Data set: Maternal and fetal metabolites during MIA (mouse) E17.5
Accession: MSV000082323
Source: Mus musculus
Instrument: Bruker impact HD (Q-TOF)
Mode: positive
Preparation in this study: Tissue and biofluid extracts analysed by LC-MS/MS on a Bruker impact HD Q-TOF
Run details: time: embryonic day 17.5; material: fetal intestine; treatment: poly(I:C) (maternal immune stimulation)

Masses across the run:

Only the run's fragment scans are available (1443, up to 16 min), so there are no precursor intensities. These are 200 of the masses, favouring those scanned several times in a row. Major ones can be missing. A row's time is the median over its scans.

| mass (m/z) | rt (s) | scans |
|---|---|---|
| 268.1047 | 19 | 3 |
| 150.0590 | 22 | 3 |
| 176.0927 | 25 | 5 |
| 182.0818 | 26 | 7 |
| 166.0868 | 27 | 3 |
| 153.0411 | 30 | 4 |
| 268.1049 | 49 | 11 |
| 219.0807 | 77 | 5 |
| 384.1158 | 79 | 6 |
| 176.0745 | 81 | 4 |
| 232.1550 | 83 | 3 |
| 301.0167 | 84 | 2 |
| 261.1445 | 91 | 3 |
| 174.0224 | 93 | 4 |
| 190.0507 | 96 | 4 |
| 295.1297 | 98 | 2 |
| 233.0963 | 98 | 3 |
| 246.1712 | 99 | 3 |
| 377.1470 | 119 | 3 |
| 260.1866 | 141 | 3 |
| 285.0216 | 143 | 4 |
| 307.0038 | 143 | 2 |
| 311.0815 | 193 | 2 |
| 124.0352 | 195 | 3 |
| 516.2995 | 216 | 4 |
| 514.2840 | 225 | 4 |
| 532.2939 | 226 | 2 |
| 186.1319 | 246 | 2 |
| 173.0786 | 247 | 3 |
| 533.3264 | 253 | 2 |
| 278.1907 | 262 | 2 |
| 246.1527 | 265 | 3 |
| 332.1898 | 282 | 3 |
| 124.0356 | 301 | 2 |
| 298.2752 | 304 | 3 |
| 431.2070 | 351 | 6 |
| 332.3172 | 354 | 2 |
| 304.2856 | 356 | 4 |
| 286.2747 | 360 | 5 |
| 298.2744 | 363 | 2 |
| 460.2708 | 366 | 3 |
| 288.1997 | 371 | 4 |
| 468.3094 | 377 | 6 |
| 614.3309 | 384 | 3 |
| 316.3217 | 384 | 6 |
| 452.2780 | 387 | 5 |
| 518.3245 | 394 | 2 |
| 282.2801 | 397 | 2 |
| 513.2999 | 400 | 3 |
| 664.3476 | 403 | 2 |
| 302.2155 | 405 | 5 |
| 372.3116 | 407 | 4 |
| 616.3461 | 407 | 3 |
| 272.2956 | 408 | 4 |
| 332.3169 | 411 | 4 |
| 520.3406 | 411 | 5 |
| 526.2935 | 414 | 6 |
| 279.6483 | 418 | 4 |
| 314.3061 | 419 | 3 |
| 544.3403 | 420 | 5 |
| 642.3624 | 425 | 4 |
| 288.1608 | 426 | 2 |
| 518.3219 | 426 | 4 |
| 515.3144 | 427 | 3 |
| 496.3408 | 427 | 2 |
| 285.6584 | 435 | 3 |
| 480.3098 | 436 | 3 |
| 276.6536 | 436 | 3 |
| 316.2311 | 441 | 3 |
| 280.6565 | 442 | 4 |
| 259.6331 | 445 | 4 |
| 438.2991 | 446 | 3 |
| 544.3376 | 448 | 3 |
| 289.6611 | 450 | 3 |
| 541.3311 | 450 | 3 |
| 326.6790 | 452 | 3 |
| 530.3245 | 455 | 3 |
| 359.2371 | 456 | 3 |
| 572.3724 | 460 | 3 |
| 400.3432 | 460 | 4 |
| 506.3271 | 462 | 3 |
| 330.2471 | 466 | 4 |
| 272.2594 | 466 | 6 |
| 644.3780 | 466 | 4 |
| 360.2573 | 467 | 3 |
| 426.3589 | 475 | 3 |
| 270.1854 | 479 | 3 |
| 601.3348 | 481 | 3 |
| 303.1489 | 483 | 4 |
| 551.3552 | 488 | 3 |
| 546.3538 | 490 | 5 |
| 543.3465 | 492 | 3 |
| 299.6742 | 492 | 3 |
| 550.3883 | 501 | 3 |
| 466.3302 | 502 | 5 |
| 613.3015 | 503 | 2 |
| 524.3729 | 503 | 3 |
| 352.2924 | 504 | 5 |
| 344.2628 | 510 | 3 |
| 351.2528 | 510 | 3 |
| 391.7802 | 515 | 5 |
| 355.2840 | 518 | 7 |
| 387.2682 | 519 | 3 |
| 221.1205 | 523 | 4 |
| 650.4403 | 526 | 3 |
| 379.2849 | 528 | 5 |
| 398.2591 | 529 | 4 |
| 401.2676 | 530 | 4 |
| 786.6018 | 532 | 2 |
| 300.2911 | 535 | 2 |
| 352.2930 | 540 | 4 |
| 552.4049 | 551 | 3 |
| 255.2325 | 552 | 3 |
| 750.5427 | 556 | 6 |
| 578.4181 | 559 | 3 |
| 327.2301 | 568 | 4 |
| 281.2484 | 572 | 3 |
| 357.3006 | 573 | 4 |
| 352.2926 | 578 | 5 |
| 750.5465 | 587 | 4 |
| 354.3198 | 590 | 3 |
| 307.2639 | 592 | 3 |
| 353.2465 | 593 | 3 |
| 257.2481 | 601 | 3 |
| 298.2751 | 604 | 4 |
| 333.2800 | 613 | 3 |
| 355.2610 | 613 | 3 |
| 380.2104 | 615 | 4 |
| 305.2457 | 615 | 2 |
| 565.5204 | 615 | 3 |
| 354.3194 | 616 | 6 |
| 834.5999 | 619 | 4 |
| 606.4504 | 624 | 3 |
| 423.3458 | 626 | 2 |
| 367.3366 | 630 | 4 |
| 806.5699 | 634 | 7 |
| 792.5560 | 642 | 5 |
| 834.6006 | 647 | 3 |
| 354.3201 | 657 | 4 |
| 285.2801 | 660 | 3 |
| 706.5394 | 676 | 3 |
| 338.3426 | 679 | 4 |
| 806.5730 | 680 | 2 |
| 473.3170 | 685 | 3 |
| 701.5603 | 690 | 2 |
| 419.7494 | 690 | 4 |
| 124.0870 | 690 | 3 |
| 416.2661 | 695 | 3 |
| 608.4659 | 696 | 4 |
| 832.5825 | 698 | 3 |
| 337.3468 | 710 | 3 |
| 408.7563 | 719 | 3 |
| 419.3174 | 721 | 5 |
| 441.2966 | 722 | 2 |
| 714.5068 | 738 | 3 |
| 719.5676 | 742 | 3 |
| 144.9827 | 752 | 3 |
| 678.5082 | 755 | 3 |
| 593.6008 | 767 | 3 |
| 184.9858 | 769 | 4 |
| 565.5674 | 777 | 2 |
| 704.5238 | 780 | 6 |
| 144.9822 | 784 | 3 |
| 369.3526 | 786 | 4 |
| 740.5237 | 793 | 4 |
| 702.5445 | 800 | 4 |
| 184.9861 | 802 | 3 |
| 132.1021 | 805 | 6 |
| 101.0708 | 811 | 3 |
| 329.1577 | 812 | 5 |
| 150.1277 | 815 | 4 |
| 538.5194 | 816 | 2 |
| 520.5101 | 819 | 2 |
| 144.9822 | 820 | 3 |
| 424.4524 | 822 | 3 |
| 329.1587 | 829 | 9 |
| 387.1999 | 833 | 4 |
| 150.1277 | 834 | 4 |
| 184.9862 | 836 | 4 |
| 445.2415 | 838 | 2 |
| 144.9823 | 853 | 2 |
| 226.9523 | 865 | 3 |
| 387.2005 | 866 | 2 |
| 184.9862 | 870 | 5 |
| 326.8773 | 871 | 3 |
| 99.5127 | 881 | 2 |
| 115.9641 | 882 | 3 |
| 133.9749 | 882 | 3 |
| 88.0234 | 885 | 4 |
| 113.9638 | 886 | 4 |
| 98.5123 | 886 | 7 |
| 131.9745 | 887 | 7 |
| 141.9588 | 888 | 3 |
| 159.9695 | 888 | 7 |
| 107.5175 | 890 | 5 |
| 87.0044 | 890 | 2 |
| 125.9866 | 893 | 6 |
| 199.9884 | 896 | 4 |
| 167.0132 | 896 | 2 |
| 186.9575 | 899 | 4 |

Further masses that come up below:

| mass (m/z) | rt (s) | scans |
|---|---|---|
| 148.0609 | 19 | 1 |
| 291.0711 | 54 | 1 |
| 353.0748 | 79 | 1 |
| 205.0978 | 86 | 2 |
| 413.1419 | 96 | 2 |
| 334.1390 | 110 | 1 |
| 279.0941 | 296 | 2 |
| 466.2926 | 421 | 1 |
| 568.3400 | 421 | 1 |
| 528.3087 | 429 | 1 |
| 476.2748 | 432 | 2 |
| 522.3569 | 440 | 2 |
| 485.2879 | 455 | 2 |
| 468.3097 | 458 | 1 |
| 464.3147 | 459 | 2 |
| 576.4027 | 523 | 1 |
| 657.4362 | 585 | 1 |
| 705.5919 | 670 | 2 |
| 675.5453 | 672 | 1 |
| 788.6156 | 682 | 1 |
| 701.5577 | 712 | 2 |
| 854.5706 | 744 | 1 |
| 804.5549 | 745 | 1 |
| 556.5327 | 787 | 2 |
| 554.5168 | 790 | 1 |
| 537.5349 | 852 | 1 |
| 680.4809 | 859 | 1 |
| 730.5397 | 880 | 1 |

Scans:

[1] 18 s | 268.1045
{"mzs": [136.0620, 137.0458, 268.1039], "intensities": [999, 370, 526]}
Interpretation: [M+H]+ of C10H13N5O4, probably Adenosine, Nc1ncnc2c1ncn2C1OC(CO)C(O)C1O. Likely class: Purine nucleosides.
Possible structures for C10H13N5O4 [M+H]+ (probability): Adenosine, Nc1ncnc2c1ncn2C1OC(CO)C(O)C1O (0.84); none of these (0.16)
Peak assignments: 136.0620 C5H6N5+ protonated adenine; 137.0458 C5H5N4O+; 268.1039 precursor

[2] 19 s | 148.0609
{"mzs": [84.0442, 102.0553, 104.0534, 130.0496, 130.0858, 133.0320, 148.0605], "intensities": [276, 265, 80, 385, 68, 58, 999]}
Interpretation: glutamic acid, NC(CCC(=O)O)C(=O)O; C5H9NO4, [M+H]+. No standard was run. Likely class: Carboxylic acids and derivatives.
Possible structures for C5H9NO4 [M+H]+ (probability): glutamic acid, NC(CCC(=O)O)C(=O)O (0.95); none of these (0.05)
Peak assignments: 84.0442 C4H6NO+ (loss of CH2O2 + H2O); 102.0553 C4H8NO2+ (loss of CH2O2); 130.0496 C5H8NO3+ (loss of H2O); 148.0605 precursor

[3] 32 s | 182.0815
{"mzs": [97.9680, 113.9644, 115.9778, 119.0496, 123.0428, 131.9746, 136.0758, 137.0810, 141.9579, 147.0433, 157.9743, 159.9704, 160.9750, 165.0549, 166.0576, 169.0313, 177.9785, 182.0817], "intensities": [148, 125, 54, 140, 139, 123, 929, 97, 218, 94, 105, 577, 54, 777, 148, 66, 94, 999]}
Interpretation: Tyrosine, NC(Cc1ccc(O)cc1)C(=O)O; C9H11NO3, [M+H]+. No standard was run.

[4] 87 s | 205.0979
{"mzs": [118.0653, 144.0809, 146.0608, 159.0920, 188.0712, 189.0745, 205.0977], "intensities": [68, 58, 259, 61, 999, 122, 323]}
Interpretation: C11H12N2O2, seen as [M+H]+. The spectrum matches Tryptophan, NC(Cc1c[nH]c2ccccc12)C(=O)O (MSI level 2). The isomer O=C(O)CNCc1c[nH]c2ccccc12 fits about as well.
Peak assignments: 118.0653 C8H8N+ (loss of C3H5NO2); 144.0809 C10H10N+ (loss of CH3NO2); 146.0608 C9H8NO+ (loss of C2H5NO); 159.0920 C10H11N2+ (loss of CH2O2); 188.0712 C11H10NO2+ (loss of NH3); 205.0977 precursor

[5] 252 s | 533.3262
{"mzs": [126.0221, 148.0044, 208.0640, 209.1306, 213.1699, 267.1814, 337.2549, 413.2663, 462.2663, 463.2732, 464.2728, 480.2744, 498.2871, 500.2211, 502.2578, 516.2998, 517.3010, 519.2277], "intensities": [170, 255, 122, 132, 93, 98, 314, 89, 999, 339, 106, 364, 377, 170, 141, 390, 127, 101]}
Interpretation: [M+NH4]+ of C26H45NO7S; probably Taurocholic acid, CC(CCC(=O)NCCS(=O)(=O)O)C1CCC2C3C(O)CC4CC(O)CCC4(C)C3CC(O)C12C or a near isomer. Likely class: Steroids and steroid derivatives.
Possible structures for C26H45NO7S [M+NH4]+ (probability): Taurocholic acid, CC(CCC(=O)NCCS(=O)(=O)O)C1CCC2C3C(O)CC4CC(O)CCC4(C)C3CC(O)C12C (0.21); CC(CCC(=O)NCCS(=O)(=O)O)C1CCC2C3(O)CCC4CC(O)CCC4(C)C3CC(O)C12C (0.09); CC(CCC(=O)NCCS(=O)(=O)O)C1CCC2C3C(O)CC4CC(O)CCC4(C)C3(O)CCC12C (0.05); CC1CC(O)CC2CC(O)C3C(CC(O)C4(C)C(C(C)CCC(=O)NCCS(=O)(=O)O)CCC34)C12 (0.05); CC(CCC(=O)NCCS(=O)(=O)O)C1C(O)CC2C3C(O)CC4CC(O)CCC4(C)C3CCC21C (0.04); none of these (0.56)
Peak assignments: 126.0221 C2H8NO3S+; 208.0640 C7H14NO4S+; 267.1814 C12H27O6+; 413.2663 C21H37N2O6+; 463.2732 C23H43O7S+ (loss of C3H6N2); 498.2871 C26H44NO6S+ (loss of H2O + NH3); 516.2998 C26H46NO7S+ (loss of NH3)

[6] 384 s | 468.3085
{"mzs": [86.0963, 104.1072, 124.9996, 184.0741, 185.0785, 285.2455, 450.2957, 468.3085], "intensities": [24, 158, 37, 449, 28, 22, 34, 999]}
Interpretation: LPC 14:0, C22H46NO7P, [M+H]+; lysophosphatidylcholine by its class-specific fragments. The spectrum gives chain length, not branching or attachment site.
Peak assignments: 86.0963 C5H12N+; 104.1072 C5H14NO+; 124.9996 C2H6O4P+; 184.0741 C5H15NO4P+; 468.3085 precursor

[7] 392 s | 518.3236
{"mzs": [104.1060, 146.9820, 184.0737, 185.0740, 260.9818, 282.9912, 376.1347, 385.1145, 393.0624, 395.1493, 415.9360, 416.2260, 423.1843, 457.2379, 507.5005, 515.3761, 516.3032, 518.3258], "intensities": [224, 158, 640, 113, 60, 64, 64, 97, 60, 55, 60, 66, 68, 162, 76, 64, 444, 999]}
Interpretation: A weak lead: LPC 18:3, C26H48NO7P, [M+H]+.

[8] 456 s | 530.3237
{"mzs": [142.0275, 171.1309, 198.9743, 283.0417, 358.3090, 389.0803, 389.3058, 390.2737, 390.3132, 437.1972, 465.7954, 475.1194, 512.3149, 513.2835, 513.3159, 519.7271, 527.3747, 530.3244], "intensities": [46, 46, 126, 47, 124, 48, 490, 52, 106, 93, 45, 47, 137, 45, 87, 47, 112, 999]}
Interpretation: [M+H]+ of LPE 22:4, C27H48NO7P (rule-based lipid annotation).
Peak assignments: 142.0275 C2H9NO4P+; 389.3058 C25H41O3+; 390.3132 C21H45NO3P+; 512.3149 C27H47NO6P+ (loss of H2O); 530.3244 precursor

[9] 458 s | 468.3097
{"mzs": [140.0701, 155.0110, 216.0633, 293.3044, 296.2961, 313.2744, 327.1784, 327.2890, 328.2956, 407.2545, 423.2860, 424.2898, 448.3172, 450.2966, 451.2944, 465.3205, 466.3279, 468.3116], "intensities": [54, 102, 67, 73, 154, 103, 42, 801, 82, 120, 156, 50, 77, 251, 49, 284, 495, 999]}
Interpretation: Fragments are those of a lysophosphatidylethanolamine. Mass fits LPE 17:0, C22H46NO7P, as [M+H]+.
Peak assignments: 140.0701 C7H10NO2+; 155.0110 C3H8O5P+; 216.0633 C5H15NO6P+; 296.2961 C19H38NO+; 313.2744 C19H37O3+; 327.2890 C20H39O3+; 407.2545 C20H40O6P+ (loss of C2H7NO); 423.2860 C21H44O6P+ (loss of CH3NO); 450.2966 C22H45NO6P+ (loss of H2O); 468.3116 precursor

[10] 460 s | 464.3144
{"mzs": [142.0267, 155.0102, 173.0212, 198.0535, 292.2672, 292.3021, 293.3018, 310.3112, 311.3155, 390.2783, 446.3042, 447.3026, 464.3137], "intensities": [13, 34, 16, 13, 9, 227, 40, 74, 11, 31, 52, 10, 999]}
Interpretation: Level 3: C23H46NO6P | [M+H]+ | LPE O-18:2 or isomer. Double-bond position and branching are not determined.
Peak assignments: 155.0102 C3H8O5P+; 173.0212 C3H10O6P+; 198.0535 C5H13NO5P+; 292.3021 C20H38N+; 310.3112 C20H40NO+; 390.2783 C20H41NO4P+ (loss of C3H6O2); 446.3042 C23H45NO5P+ (loss of H2O); 464.3137 precursor

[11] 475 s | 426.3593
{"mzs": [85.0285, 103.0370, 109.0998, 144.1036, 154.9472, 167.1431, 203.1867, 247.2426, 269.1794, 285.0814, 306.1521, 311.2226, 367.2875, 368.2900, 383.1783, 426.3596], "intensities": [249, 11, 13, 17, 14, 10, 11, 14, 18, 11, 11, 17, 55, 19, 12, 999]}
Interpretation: [M+H]+ of CAR 18:1, C25H47NO4 (rule-based lipid annotation).
Peak assignments: 85.0285 C4H5O2+; 167.1431 C11H19O+; 247.2426 C18H31+; 311.2226 C18H31O4+

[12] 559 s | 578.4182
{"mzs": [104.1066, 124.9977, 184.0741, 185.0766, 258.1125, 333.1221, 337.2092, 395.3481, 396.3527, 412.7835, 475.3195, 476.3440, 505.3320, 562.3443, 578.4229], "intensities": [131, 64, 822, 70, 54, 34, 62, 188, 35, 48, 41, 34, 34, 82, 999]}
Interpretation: Level 3: LPC 22:1 | C30H60NO7P | [M+H]+.
Peak assignments: 104.1066 C5H14NO+; 184.0741 C5H15NO4P+; 475.3195 C25H48O6P+; 505.3320 C26H50O7P+ (loss of C4H11N); 578.4229 precursor

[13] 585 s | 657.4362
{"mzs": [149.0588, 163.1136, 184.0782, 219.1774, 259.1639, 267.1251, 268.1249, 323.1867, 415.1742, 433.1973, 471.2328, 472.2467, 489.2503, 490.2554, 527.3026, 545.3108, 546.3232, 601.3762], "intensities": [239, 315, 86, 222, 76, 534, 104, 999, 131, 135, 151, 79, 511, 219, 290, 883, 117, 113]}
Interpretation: [M+H]+ of C39H60O8; a weak lead is CC(C)(C)c1cc(CCC(=O)OCC(CO)(CO)COC(=O)CCc2cc(C(C)(C)C)c(O)c(C(C)(C)C)c2)cc(C(C)(C)C)c1O or something close to it. Likely class: Benzene and substituted derivatives.
Possible structures for C39H60O8 [M+H]+ (probability): CC(C)(C)c1cc(CCC(=O)OCC(CO)(CO)COC(=O)CCc2cc(C(C)(C)C)c(O)c(C(C)(C)C)c2)cc(C(C)(C)C)c1O (0.34); CC(C)(C)c1cc(CCC(=O)OCC(C)(COC(=O)CCc2cc(C(C)(C)C)c(O)c(C(C)(C)C)c2)C(O)O)cc(C(C)(C)C)c1O (0.04); none of these (0.62)
Peak assignments: 268.1249 C21H16+•; 323.1867 C18H27O5+; 415.1742 C23H27O7+; 489.2503 C27H37O8+; 527.3026 C31H43O7+; 545.3108 C31H45O8+; 601.3762 C35H53O8+ (loss of C4H8)

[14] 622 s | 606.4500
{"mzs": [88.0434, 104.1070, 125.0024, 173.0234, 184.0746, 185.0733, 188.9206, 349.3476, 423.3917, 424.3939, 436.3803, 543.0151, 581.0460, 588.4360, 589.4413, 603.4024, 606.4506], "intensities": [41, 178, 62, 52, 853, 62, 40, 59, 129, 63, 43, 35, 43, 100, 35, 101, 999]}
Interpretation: [M+H]+ of LPC 24:1, C32H64NO7P (rule-based lipid annotation). Double-bond position and branching are not determined.
Peak assignments: 104.1070 C5H14NO+; 184.0746 C5H15NO4P+; 349.3476 C24H45O+; 436.3803 C27H50NO3+; 606.4506 precursor

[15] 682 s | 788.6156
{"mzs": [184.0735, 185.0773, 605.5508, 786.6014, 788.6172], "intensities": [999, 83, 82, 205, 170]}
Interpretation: PC 36:1, C44H86NO8P, [M+H]+; phosphatidylcholine by its class-specific fragments.
Peak assignments: 184.0735 C5H15NO4P+; 605.5508 C39H73O4+; 788.6172 precursor

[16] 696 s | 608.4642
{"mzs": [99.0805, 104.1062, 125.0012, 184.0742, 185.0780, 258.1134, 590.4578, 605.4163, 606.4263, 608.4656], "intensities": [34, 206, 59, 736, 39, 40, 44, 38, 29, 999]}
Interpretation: lysophosphatidylcholine; LPC 24:0; C32H66NO7P; [M+H]+.
Peak assignments: 99.0805 C6H11O+; 184.0742 C5H15NO4P+; 590.4578 C32H65NO6P+ (loss of H2O); 608.4656 precursor

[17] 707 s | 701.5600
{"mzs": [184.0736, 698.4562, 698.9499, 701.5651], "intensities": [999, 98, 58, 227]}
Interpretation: Fragments are those of a sphingomyelin. Mass fits SM 34:2;O2, C39H77N2O6P, as [M+H]+.
Peak assignments: 184.0736 C5H15NO4P+; 701.5651 precursor

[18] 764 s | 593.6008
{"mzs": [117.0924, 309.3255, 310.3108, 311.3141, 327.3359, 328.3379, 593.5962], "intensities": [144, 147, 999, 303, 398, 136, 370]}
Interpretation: [M+H]+ of C38H76N2O2; a weak lead is CCCCCCCCCCCCCCCCCC(=O)NCCNC(=O)CCCCCCCCCCCCCCCCC or something close to it. This scan alone may not settle the call.
Peak assignments: 309.3255 C20H41N2+; 310.3108 C20H40NO+; 593.5962 precursor

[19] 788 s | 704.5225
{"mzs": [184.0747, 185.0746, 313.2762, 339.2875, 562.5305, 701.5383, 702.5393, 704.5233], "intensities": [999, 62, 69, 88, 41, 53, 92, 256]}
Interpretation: Level 3: PC 30:1 | C38H74NO8P | [M+H]+.
Peak assignments: 184.0747 C5H15NO4P+; 313.2762 C19H37O3+; 704.5233 precursor

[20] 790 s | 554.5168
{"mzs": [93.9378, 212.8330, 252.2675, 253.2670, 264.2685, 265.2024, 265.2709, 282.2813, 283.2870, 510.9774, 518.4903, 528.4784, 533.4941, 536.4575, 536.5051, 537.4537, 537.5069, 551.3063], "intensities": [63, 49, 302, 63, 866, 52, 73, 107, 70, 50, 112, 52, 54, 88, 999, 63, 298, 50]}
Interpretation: A weak lead: Cer 34:1;O3, C34H67NO4, [M+H]+. This scan alone may not settle the call.
Peak assignments: 264.2685 C18H34N+; 282.2813 C18H36NO+; 536.5051 C34H66NO3+ (loss of H2O)

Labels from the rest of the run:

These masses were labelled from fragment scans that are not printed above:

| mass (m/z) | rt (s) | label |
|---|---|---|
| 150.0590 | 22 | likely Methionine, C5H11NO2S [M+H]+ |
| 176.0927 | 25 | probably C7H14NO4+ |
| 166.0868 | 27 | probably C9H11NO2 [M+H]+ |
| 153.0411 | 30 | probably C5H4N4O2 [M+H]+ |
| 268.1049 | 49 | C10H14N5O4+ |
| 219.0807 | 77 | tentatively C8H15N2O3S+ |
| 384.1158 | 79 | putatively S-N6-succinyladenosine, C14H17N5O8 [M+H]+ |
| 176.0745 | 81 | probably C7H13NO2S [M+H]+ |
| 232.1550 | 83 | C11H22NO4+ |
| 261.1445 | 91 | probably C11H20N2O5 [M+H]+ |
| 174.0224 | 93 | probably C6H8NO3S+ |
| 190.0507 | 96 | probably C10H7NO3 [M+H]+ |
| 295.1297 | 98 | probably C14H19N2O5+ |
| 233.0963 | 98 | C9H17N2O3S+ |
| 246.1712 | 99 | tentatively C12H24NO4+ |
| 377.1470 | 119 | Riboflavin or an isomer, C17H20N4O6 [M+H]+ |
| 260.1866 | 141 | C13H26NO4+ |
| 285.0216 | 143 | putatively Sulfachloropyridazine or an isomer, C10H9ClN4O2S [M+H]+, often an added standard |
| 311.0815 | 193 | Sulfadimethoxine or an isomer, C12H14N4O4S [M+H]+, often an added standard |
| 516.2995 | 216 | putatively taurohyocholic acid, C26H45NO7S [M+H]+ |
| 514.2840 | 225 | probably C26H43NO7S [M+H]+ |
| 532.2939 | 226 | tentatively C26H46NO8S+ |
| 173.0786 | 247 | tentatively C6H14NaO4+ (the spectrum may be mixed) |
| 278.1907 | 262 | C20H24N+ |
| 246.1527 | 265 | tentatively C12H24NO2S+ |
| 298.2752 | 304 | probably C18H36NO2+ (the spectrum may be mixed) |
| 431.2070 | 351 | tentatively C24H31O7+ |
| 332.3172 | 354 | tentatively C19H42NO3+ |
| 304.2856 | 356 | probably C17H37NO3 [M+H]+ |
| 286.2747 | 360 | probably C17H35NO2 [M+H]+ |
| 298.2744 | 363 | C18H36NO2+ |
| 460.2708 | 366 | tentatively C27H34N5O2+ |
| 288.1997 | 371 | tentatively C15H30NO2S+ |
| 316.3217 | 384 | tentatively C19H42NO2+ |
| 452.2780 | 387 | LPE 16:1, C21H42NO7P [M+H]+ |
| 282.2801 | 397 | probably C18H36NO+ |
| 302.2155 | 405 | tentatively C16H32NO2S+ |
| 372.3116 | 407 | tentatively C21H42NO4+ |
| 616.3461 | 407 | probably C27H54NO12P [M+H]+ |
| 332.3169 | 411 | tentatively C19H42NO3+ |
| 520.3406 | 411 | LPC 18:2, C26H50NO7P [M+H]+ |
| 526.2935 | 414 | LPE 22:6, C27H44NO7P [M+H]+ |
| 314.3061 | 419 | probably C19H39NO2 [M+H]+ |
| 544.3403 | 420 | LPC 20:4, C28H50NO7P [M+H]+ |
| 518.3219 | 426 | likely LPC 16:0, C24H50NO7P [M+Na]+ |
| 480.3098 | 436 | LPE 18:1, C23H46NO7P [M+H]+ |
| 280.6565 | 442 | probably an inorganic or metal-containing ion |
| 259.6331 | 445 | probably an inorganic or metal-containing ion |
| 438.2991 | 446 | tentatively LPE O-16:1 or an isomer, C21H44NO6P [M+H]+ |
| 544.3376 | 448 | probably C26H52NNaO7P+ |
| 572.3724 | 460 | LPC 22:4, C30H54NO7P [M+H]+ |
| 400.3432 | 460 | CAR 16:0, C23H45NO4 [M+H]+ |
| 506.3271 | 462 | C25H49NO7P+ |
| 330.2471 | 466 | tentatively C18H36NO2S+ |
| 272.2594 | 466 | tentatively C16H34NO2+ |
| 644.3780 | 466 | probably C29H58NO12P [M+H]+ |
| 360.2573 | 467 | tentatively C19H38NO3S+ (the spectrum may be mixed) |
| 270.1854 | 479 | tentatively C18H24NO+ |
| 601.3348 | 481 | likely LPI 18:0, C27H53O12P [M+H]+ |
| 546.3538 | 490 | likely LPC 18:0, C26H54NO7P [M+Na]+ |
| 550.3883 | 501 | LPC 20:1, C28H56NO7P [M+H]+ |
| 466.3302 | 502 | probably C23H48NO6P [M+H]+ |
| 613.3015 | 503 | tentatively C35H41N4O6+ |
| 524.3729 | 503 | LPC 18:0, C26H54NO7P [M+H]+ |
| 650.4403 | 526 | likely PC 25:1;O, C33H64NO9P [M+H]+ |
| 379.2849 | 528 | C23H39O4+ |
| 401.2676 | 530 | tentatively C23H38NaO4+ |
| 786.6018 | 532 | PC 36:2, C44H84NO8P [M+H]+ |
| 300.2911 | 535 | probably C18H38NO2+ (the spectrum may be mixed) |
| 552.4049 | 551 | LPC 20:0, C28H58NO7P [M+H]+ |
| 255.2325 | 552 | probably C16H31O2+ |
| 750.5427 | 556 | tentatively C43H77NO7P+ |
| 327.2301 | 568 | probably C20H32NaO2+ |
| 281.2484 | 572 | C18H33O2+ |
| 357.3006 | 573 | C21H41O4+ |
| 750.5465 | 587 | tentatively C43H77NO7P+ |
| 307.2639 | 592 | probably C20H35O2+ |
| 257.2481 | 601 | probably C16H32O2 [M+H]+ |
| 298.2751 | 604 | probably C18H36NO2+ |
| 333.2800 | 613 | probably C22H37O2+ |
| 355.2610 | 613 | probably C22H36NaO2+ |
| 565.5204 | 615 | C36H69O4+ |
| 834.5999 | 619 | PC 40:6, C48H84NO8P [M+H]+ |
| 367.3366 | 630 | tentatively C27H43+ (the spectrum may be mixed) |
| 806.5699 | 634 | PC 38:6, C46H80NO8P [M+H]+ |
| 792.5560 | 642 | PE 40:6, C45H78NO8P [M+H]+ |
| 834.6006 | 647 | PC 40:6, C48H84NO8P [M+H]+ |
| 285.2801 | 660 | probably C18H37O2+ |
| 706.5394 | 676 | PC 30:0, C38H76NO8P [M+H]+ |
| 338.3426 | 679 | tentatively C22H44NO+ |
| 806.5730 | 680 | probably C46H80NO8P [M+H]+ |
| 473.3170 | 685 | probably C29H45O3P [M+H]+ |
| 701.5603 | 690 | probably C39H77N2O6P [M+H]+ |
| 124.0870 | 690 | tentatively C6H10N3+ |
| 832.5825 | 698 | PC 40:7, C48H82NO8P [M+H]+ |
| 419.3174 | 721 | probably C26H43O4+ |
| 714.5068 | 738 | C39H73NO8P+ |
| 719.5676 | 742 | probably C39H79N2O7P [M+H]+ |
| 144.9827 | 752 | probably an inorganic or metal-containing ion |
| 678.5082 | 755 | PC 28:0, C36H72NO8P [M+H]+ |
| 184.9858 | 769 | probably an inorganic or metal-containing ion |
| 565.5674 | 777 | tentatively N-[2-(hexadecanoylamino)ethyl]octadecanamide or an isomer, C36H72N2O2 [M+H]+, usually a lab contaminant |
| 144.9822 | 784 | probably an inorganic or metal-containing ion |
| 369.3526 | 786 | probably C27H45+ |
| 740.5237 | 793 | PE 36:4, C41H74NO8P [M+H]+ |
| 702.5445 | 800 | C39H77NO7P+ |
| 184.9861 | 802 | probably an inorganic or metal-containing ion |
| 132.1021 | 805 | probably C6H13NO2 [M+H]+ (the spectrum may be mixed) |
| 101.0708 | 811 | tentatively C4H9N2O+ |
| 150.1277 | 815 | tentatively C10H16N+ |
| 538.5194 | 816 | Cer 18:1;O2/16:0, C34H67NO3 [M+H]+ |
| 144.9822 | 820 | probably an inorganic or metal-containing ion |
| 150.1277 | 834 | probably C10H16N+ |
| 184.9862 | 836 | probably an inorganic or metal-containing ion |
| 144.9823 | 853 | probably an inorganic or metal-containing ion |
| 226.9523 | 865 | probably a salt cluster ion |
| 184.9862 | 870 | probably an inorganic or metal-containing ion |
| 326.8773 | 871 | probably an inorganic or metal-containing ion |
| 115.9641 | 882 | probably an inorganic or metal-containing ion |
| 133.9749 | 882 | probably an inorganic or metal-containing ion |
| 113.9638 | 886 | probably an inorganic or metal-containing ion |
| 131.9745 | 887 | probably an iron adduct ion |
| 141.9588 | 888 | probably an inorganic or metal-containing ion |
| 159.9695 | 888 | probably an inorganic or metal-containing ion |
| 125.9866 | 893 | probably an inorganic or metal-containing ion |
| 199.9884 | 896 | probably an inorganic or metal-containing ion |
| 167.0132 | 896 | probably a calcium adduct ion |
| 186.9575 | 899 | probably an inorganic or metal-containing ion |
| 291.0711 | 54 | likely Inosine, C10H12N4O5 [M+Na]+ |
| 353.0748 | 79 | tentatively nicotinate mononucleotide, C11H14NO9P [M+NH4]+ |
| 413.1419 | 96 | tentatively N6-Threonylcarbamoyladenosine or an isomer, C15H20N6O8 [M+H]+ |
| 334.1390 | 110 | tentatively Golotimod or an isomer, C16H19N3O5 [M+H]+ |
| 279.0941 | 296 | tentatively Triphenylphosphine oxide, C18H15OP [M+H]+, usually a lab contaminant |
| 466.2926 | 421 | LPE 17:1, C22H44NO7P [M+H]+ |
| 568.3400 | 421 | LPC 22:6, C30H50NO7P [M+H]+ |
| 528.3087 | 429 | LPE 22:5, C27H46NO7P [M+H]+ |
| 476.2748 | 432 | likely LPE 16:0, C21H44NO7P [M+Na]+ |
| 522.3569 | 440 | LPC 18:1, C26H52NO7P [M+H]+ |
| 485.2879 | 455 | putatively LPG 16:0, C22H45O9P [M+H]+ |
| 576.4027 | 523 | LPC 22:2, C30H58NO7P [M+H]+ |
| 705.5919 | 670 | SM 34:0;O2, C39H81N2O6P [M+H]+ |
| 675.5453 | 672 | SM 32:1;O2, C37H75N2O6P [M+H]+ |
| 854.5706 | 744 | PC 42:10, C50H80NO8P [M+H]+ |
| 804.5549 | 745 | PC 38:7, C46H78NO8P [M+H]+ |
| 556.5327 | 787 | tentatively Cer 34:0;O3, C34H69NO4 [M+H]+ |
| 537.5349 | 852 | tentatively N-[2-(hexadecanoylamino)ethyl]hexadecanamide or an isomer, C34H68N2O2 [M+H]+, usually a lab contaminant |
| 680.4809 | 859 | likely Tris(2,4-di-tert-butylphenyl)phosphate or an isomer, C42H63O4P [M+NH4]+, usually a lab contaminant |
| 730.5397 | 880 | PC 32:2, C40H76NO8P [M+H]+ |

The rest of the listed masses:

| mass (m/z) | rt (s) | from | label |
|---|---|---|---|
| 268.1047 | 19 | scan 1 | likely Adenosine, C10H13N5O4 [M+H]+ |
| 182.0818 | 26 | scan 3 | likely Tyrosine, C9H11NO3 [M+H]+ |
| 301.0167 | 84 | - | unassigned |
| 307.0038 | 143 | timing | probably [M+Na]+ of the molecule that gives 285.0216 (putatively Sulfachloropyridazine or an isomer), often an added standard |
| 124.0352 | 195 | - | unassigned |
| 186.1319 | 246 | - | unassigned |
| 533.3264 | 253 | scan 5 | likely Taurocholic acid or an isomer, C26H45NO7S [M+NH4]+ |
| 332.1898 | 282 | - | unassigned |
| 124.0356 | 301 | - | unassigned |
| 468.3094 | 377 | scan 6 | LPC 14:0, C22H46NO7P [M+H]+ |
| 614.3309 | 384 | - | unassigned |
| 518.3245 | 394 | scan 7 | tentatively LPC 18:3, C26H48NO7P [M+H]+ |
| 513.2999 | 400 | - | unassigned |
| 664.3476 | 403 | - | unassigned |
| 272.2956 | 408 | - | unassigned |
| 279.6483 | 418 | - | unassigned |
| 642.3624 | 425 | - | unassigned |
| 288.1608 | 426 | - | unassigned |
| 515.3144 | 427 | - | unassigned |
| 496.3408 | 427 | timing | probably [M+H]+ of the molecule that gives 518.3219 (likely LPC 16:0) |
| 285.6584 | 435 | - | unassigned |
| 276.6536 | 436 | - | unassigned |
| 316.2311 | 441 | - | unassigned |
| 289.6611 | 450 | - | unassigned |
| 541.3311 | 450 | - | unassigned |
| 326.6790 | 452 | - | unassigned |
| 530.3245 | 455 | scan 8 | LPE 22:4, C27H48NO7P [M+H]+ |
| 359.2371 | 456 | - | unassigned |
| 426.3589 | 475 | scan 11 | CAR 18:1, C25H47NO4 [M+H]+ |
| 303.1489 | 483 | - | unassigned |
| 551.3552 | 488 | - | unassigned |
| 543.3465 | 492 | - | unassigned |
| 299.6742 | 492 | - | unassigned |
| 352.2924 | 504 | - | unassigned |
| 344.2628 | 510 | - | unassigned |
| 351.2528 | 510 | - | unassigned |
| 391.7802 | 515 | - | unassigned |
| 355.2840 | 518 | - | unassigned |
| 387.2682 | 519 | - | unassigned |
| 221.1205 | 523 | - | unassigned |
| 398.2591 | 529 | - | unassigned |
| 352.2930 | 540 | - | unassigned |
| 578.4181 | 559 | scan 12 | LPC 22:1, C30H60NO7P [M+H]+ |
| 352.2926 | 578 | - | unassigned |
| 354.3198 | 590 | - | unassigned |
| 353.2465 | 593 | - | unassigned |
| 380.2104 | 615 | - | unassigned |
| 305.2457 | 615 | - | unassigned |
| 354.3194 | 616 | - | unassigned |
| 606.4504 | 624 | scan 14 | LPC 24:1, C32H64NO7P [M+H]+ |
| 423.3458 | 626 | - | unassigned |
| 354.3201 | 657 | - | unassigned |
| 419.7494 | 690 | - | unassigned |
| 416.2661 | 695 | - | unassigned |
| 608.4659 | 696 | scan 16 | LPC 24:0, C32H66NO7P [M+H]+ |
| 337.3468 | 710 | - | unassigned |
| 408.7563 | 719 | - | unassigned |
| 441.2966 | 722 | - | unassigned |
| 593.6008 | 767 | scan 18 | tentatively CCCCCCCCCCCCCCCCCC(=O)NCCNC(=O)CCCCCCCCCCCCCCCCC or an isomer, C38H76N2O2 [M+H]+, usually a lab contaminant |
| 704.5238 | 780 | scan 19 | PC 30:1, C38H74NO8P [M+H]+ |
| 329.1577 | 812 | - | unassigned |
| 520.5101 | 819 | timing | probably [M+H-H2O]+ of the molecule that gives 538.5194 (Cer 18:1;O2/16:0) |
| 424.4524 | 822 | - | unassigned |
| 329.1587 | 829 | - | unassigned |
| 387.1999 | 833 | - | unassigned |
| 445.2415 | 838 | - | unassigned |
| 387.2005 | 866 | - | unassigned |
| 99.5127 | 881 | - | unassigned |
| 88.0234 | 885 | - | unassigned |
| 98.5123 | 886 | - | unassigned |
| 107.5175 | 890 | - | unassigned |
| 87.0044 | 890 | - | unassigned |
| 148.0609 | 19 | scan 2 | glutamic acid, C5H9NO4 [M+H]+ |
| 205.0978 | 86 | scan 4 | putatively Tryptophan or an isomer, C11H12N2O2 [M+H]+ |
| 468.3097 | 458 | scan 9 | LPE 17:0, C22H46NO7P [M+H]+ |
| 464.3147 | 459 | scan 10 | tentatively LPE O-18:2 or an isomer, C23H46NO6P [M+H]+ |
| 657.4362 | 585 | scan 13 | tentatively CC(C)(C)c1cc(CCC(=O)OCC(CO)(CO)COC(=O)CCc2cc(C(C)(C)C)c(O)c(C(C)(C)C)c2)cc(C(C)(C)C)c1O or an isomer, C39H60O8 [M+H]+, usually a lab contaminant |
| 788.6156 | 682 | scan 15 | PC 36:1, C44H86NO8P [M+H]+ |
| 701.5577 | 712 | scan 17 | SM 34:2;O2, C39H77N2O6P [M+H]+ |
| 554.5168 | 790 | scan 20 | tentatively Cer 34:1;O3, C34H67NO4 [M+H]+ |

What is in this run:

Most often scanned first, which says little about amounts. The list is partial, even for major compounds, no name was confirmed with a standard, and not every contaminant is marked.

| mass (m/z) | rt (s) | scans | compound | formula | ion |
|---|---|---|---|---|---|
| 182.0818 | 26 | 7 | likely Tyrosine | C9H11NO3 | [M+H]+ |
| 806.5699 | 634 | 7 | PC 38:6 | C46H80NO8P | [M+H]+ |
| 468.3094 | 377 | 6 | LPC 14:0 | C22H46NO7P | [M+H]+ |
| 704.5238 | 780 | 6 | PC 30:1 | C38H74NO8P | [M+H]+ |
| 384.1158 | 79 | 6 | putatively S-N6-succinyladenosine | C14H17N5O8 | [M+H]+ |
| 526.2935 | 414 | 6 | LPE 22:6 | C27H44NO7P | [M+H]+ |
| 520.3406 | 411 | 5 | LPC 18:2 | C26H50NO7P | [M+H]+ |
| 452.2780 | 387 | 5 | LPE 16:1 | C21H42NO7P | [M+H]+ |
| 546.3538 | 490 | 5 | likely LPC 18:0 | C26H54NO7P | [M+Na]+ |
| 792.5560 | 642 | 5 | PE 40:6 | C45H78NO8P | [M+H]+ |
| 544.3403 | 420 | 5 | LPC 20:4 | C28H50NO7P | [M+H]+ |
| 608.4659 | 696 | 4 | LPC 24:0 | C32H66NO7P | [M+H]+ |
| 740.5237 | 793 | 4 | PE 36:4 | C41H74NO8P | [M+H]+ |
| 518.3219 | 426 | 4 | likely LPC 16:0 | C24H50NO7P | [M+Na]+ |
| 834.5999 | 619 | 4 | PC 40:6 | C48H84NO8P | [M+H]+ |
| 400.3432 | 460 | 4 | CAR 16:0 | C23H45NO4 | [M+H]+ |
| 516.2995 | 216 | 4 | putatively taurohyocholic acid | C26H45NO7S | [M+H]+ |
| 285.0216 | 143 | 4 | putatively Sulfachloropyridazine or an isomer, often an added standard | C10H9ClN4O2S | [M+H]+ |
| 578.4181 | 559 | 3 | LPC 22:1 | C30H60NO7P | [M+H]+ |
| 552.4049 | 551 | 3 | LPC 20:0 | C28H58NO7P | [M+H]+ |
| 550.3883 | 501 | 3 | LPC 20:1 | C28H56NO7P | [M+H]+ |
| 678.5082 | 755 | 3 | PC 28:0 | C36H72NO8P | [M+H]+ |
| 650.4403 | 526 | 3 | likely PC 25:1;O | C33H64NO9P | [M+H]+ |
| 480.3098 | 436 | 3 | LPE 18:1 | C23H46NO7P | [M+H]+ |
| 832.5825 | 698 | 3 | PC 40:7 | C48H82NO8P | [M+H]+ |
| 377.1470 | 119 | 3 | Riboflavin or an isomer | C17H20N4O6 | [M+H]+ |
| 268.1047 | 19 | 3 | likely Adenosine | C10H13N5O4 | [M+H]+ |
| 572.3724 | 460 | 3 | LPC 22:4 | C30H54NO7P | [M+H]+ |
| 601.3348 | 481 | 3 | likely LPI 18:0 | C27H53O12P | [M+H]+ |
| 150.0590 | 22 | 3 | likely Methionine | C5H11NO2S | [M+H]+ |
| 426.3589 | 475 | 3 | CAR 18:1 | C25H47NO4 | [M+H]+ |
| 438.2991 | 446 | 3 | tentatively LPE O-16:1 or an isomer | C21H44NO6P | [M+H]+ |
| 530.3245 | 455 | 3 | LPE 22:4 | C27H48NO7P | [M+H]+ |
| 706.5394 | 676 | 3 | PC 30:0 | C38H76NO8P | [M+H]+ |
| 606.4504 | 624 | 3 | LPC 24:1 | C32H64NO7P | [M+H]+ |
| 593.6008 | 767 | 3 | tentatively CCCCCCCCCCCCCCCCCC(=O)NCCNC(=O)CCCCCCCCCCCCCCCCC or an isomer, usually a lab contaminant | C38H76N2O2 | [M+H]+ |
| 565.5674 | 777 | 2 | tentatively N-[2-(hexadecanoylamino)ethyl]octadecanamide or an isomer, usually a lab contaminant | C36H72N2O2 | [M+H]+ |
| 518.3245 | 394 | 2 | tentatively LPC 18:3 | C26H48NO7P | [M+H]+ |
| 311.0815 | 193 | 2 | Sulfadimethoxine or an isomer, often an added standard | C12H14N4O4S | [M+H]+ |
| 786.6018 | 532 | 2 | PC 36:2 | C44H84NO8P | [M+H]+ |
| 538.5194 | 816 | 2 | Cer 18:1;O2/16:0 | C34H67NO3 | [M+H]+ |
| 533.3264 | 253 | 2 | likely Taurocholic acid or an isomer | C26H45NO7S | [M+NH4]+ |
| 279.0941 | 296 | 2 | tentatively Triphenylphosphine oxide, usually a lab contaminant | C18H15OP | [M+H]+ |
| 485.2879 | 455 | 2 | putatively LPG 16:0 | C22H45O9P | [M+H]+ |
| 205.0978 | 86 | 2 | putatively Tryptophan or an isomer | C11H12N2O2 | [M+H]+ |
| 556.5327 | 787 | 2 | tentatively Cer 34:0;O3 | C34H69NO4 | [M+H]+ |
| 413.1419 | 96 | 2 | tentatively N6-Threonylcarbamoyladenosine or an isomer | C15H20N6O8 | [M+H]+ |
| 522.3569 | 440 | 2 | LPC 18:1 | C26H52NO7P | [M+H]+ |
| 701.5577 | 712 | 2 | SM 34:2;O2 | C39H77N2O6P | [M+H]+ |
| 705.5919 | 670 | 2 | SM 34:0;O2 | C39H81N2O6P | [M+H]+ |
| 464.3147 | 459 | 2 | tentatively LPE O-18:2 or an isomer | C23H46NO6P | [M+H]+ |
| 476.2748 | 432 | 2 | likely LPE 16:0 | C21H44NO7P | [M+Na]+ |
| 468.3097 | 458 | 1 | LPE 17:0 | C22H46NO7P | [M+H]+ |
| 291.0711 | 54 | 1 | likely Inosine | C10H12N4O5 | [M+Na]+ |
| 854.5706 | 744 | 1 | PC 42:10 | C50H80NO8P | [M+H]+ |
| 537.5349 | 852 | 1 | tentatively N-[2-(hexadecanoylamino)ethyl]hexadecanamide or an isomer, usually a lab contaminant | C34H68N2O2 | [M+H]+ |
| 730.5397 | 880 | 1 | PC 32:2 | C40H76NO8P | [M+H]+ |
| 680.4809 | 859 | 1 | likely Tris(2,4-di-tert-butylphenyl)phosphate or an isomer, usually a lab contaminant | C42H63O4P | [M+NH4]+ |
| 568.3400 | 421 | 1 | LPC 22:6 | C30H50NO7P | [M+H]+ |
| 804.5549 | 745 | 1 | PC 38:7 | C46H78NO8P | [M+H]+ |
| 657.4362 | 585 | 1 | tentatively CC(C)(C)c1cc(CCC(=O)OCC(CO)(CO)COC(=O)CCc2cc(C(C)(C)C)c(O)c(C(C)(C)C)c2)cc(C(C)(C)C)c1O or an isomer, usually a lab contaminant | C39H60O8 | [M+H]+ |
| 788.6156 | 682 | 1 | PC 36:1 | C44H86NO8P | [M+H]+ |
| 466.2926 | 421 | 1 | LPE 17:1 | C22H44NO7P | [M+H]+ |
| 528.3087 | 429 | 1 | LPE 22:5 | C27H46NO7P | [M+H]+ |
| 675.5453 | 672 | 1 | SM 32:1;O2 | C37H75N2O6P | [M+H]+ |
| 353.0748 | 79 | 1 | tentatively nicotinate mononucleotide | C11H14NO9P | [M+NH4]+ |
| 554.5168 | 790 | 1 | tentatively Cer 34:1;O3 | C34H67NO4 | [M+H]+ |
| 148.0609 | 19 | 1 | glutamic acid | C5H9NO4 | [M+H]+ |
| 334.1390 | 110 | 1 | tentatively Golotimod or an isomer | C16H19N3O5 | [M+H]+ |
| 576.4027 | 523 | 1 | LPC 22:2 | C30H58NO7P | [M+H]+ |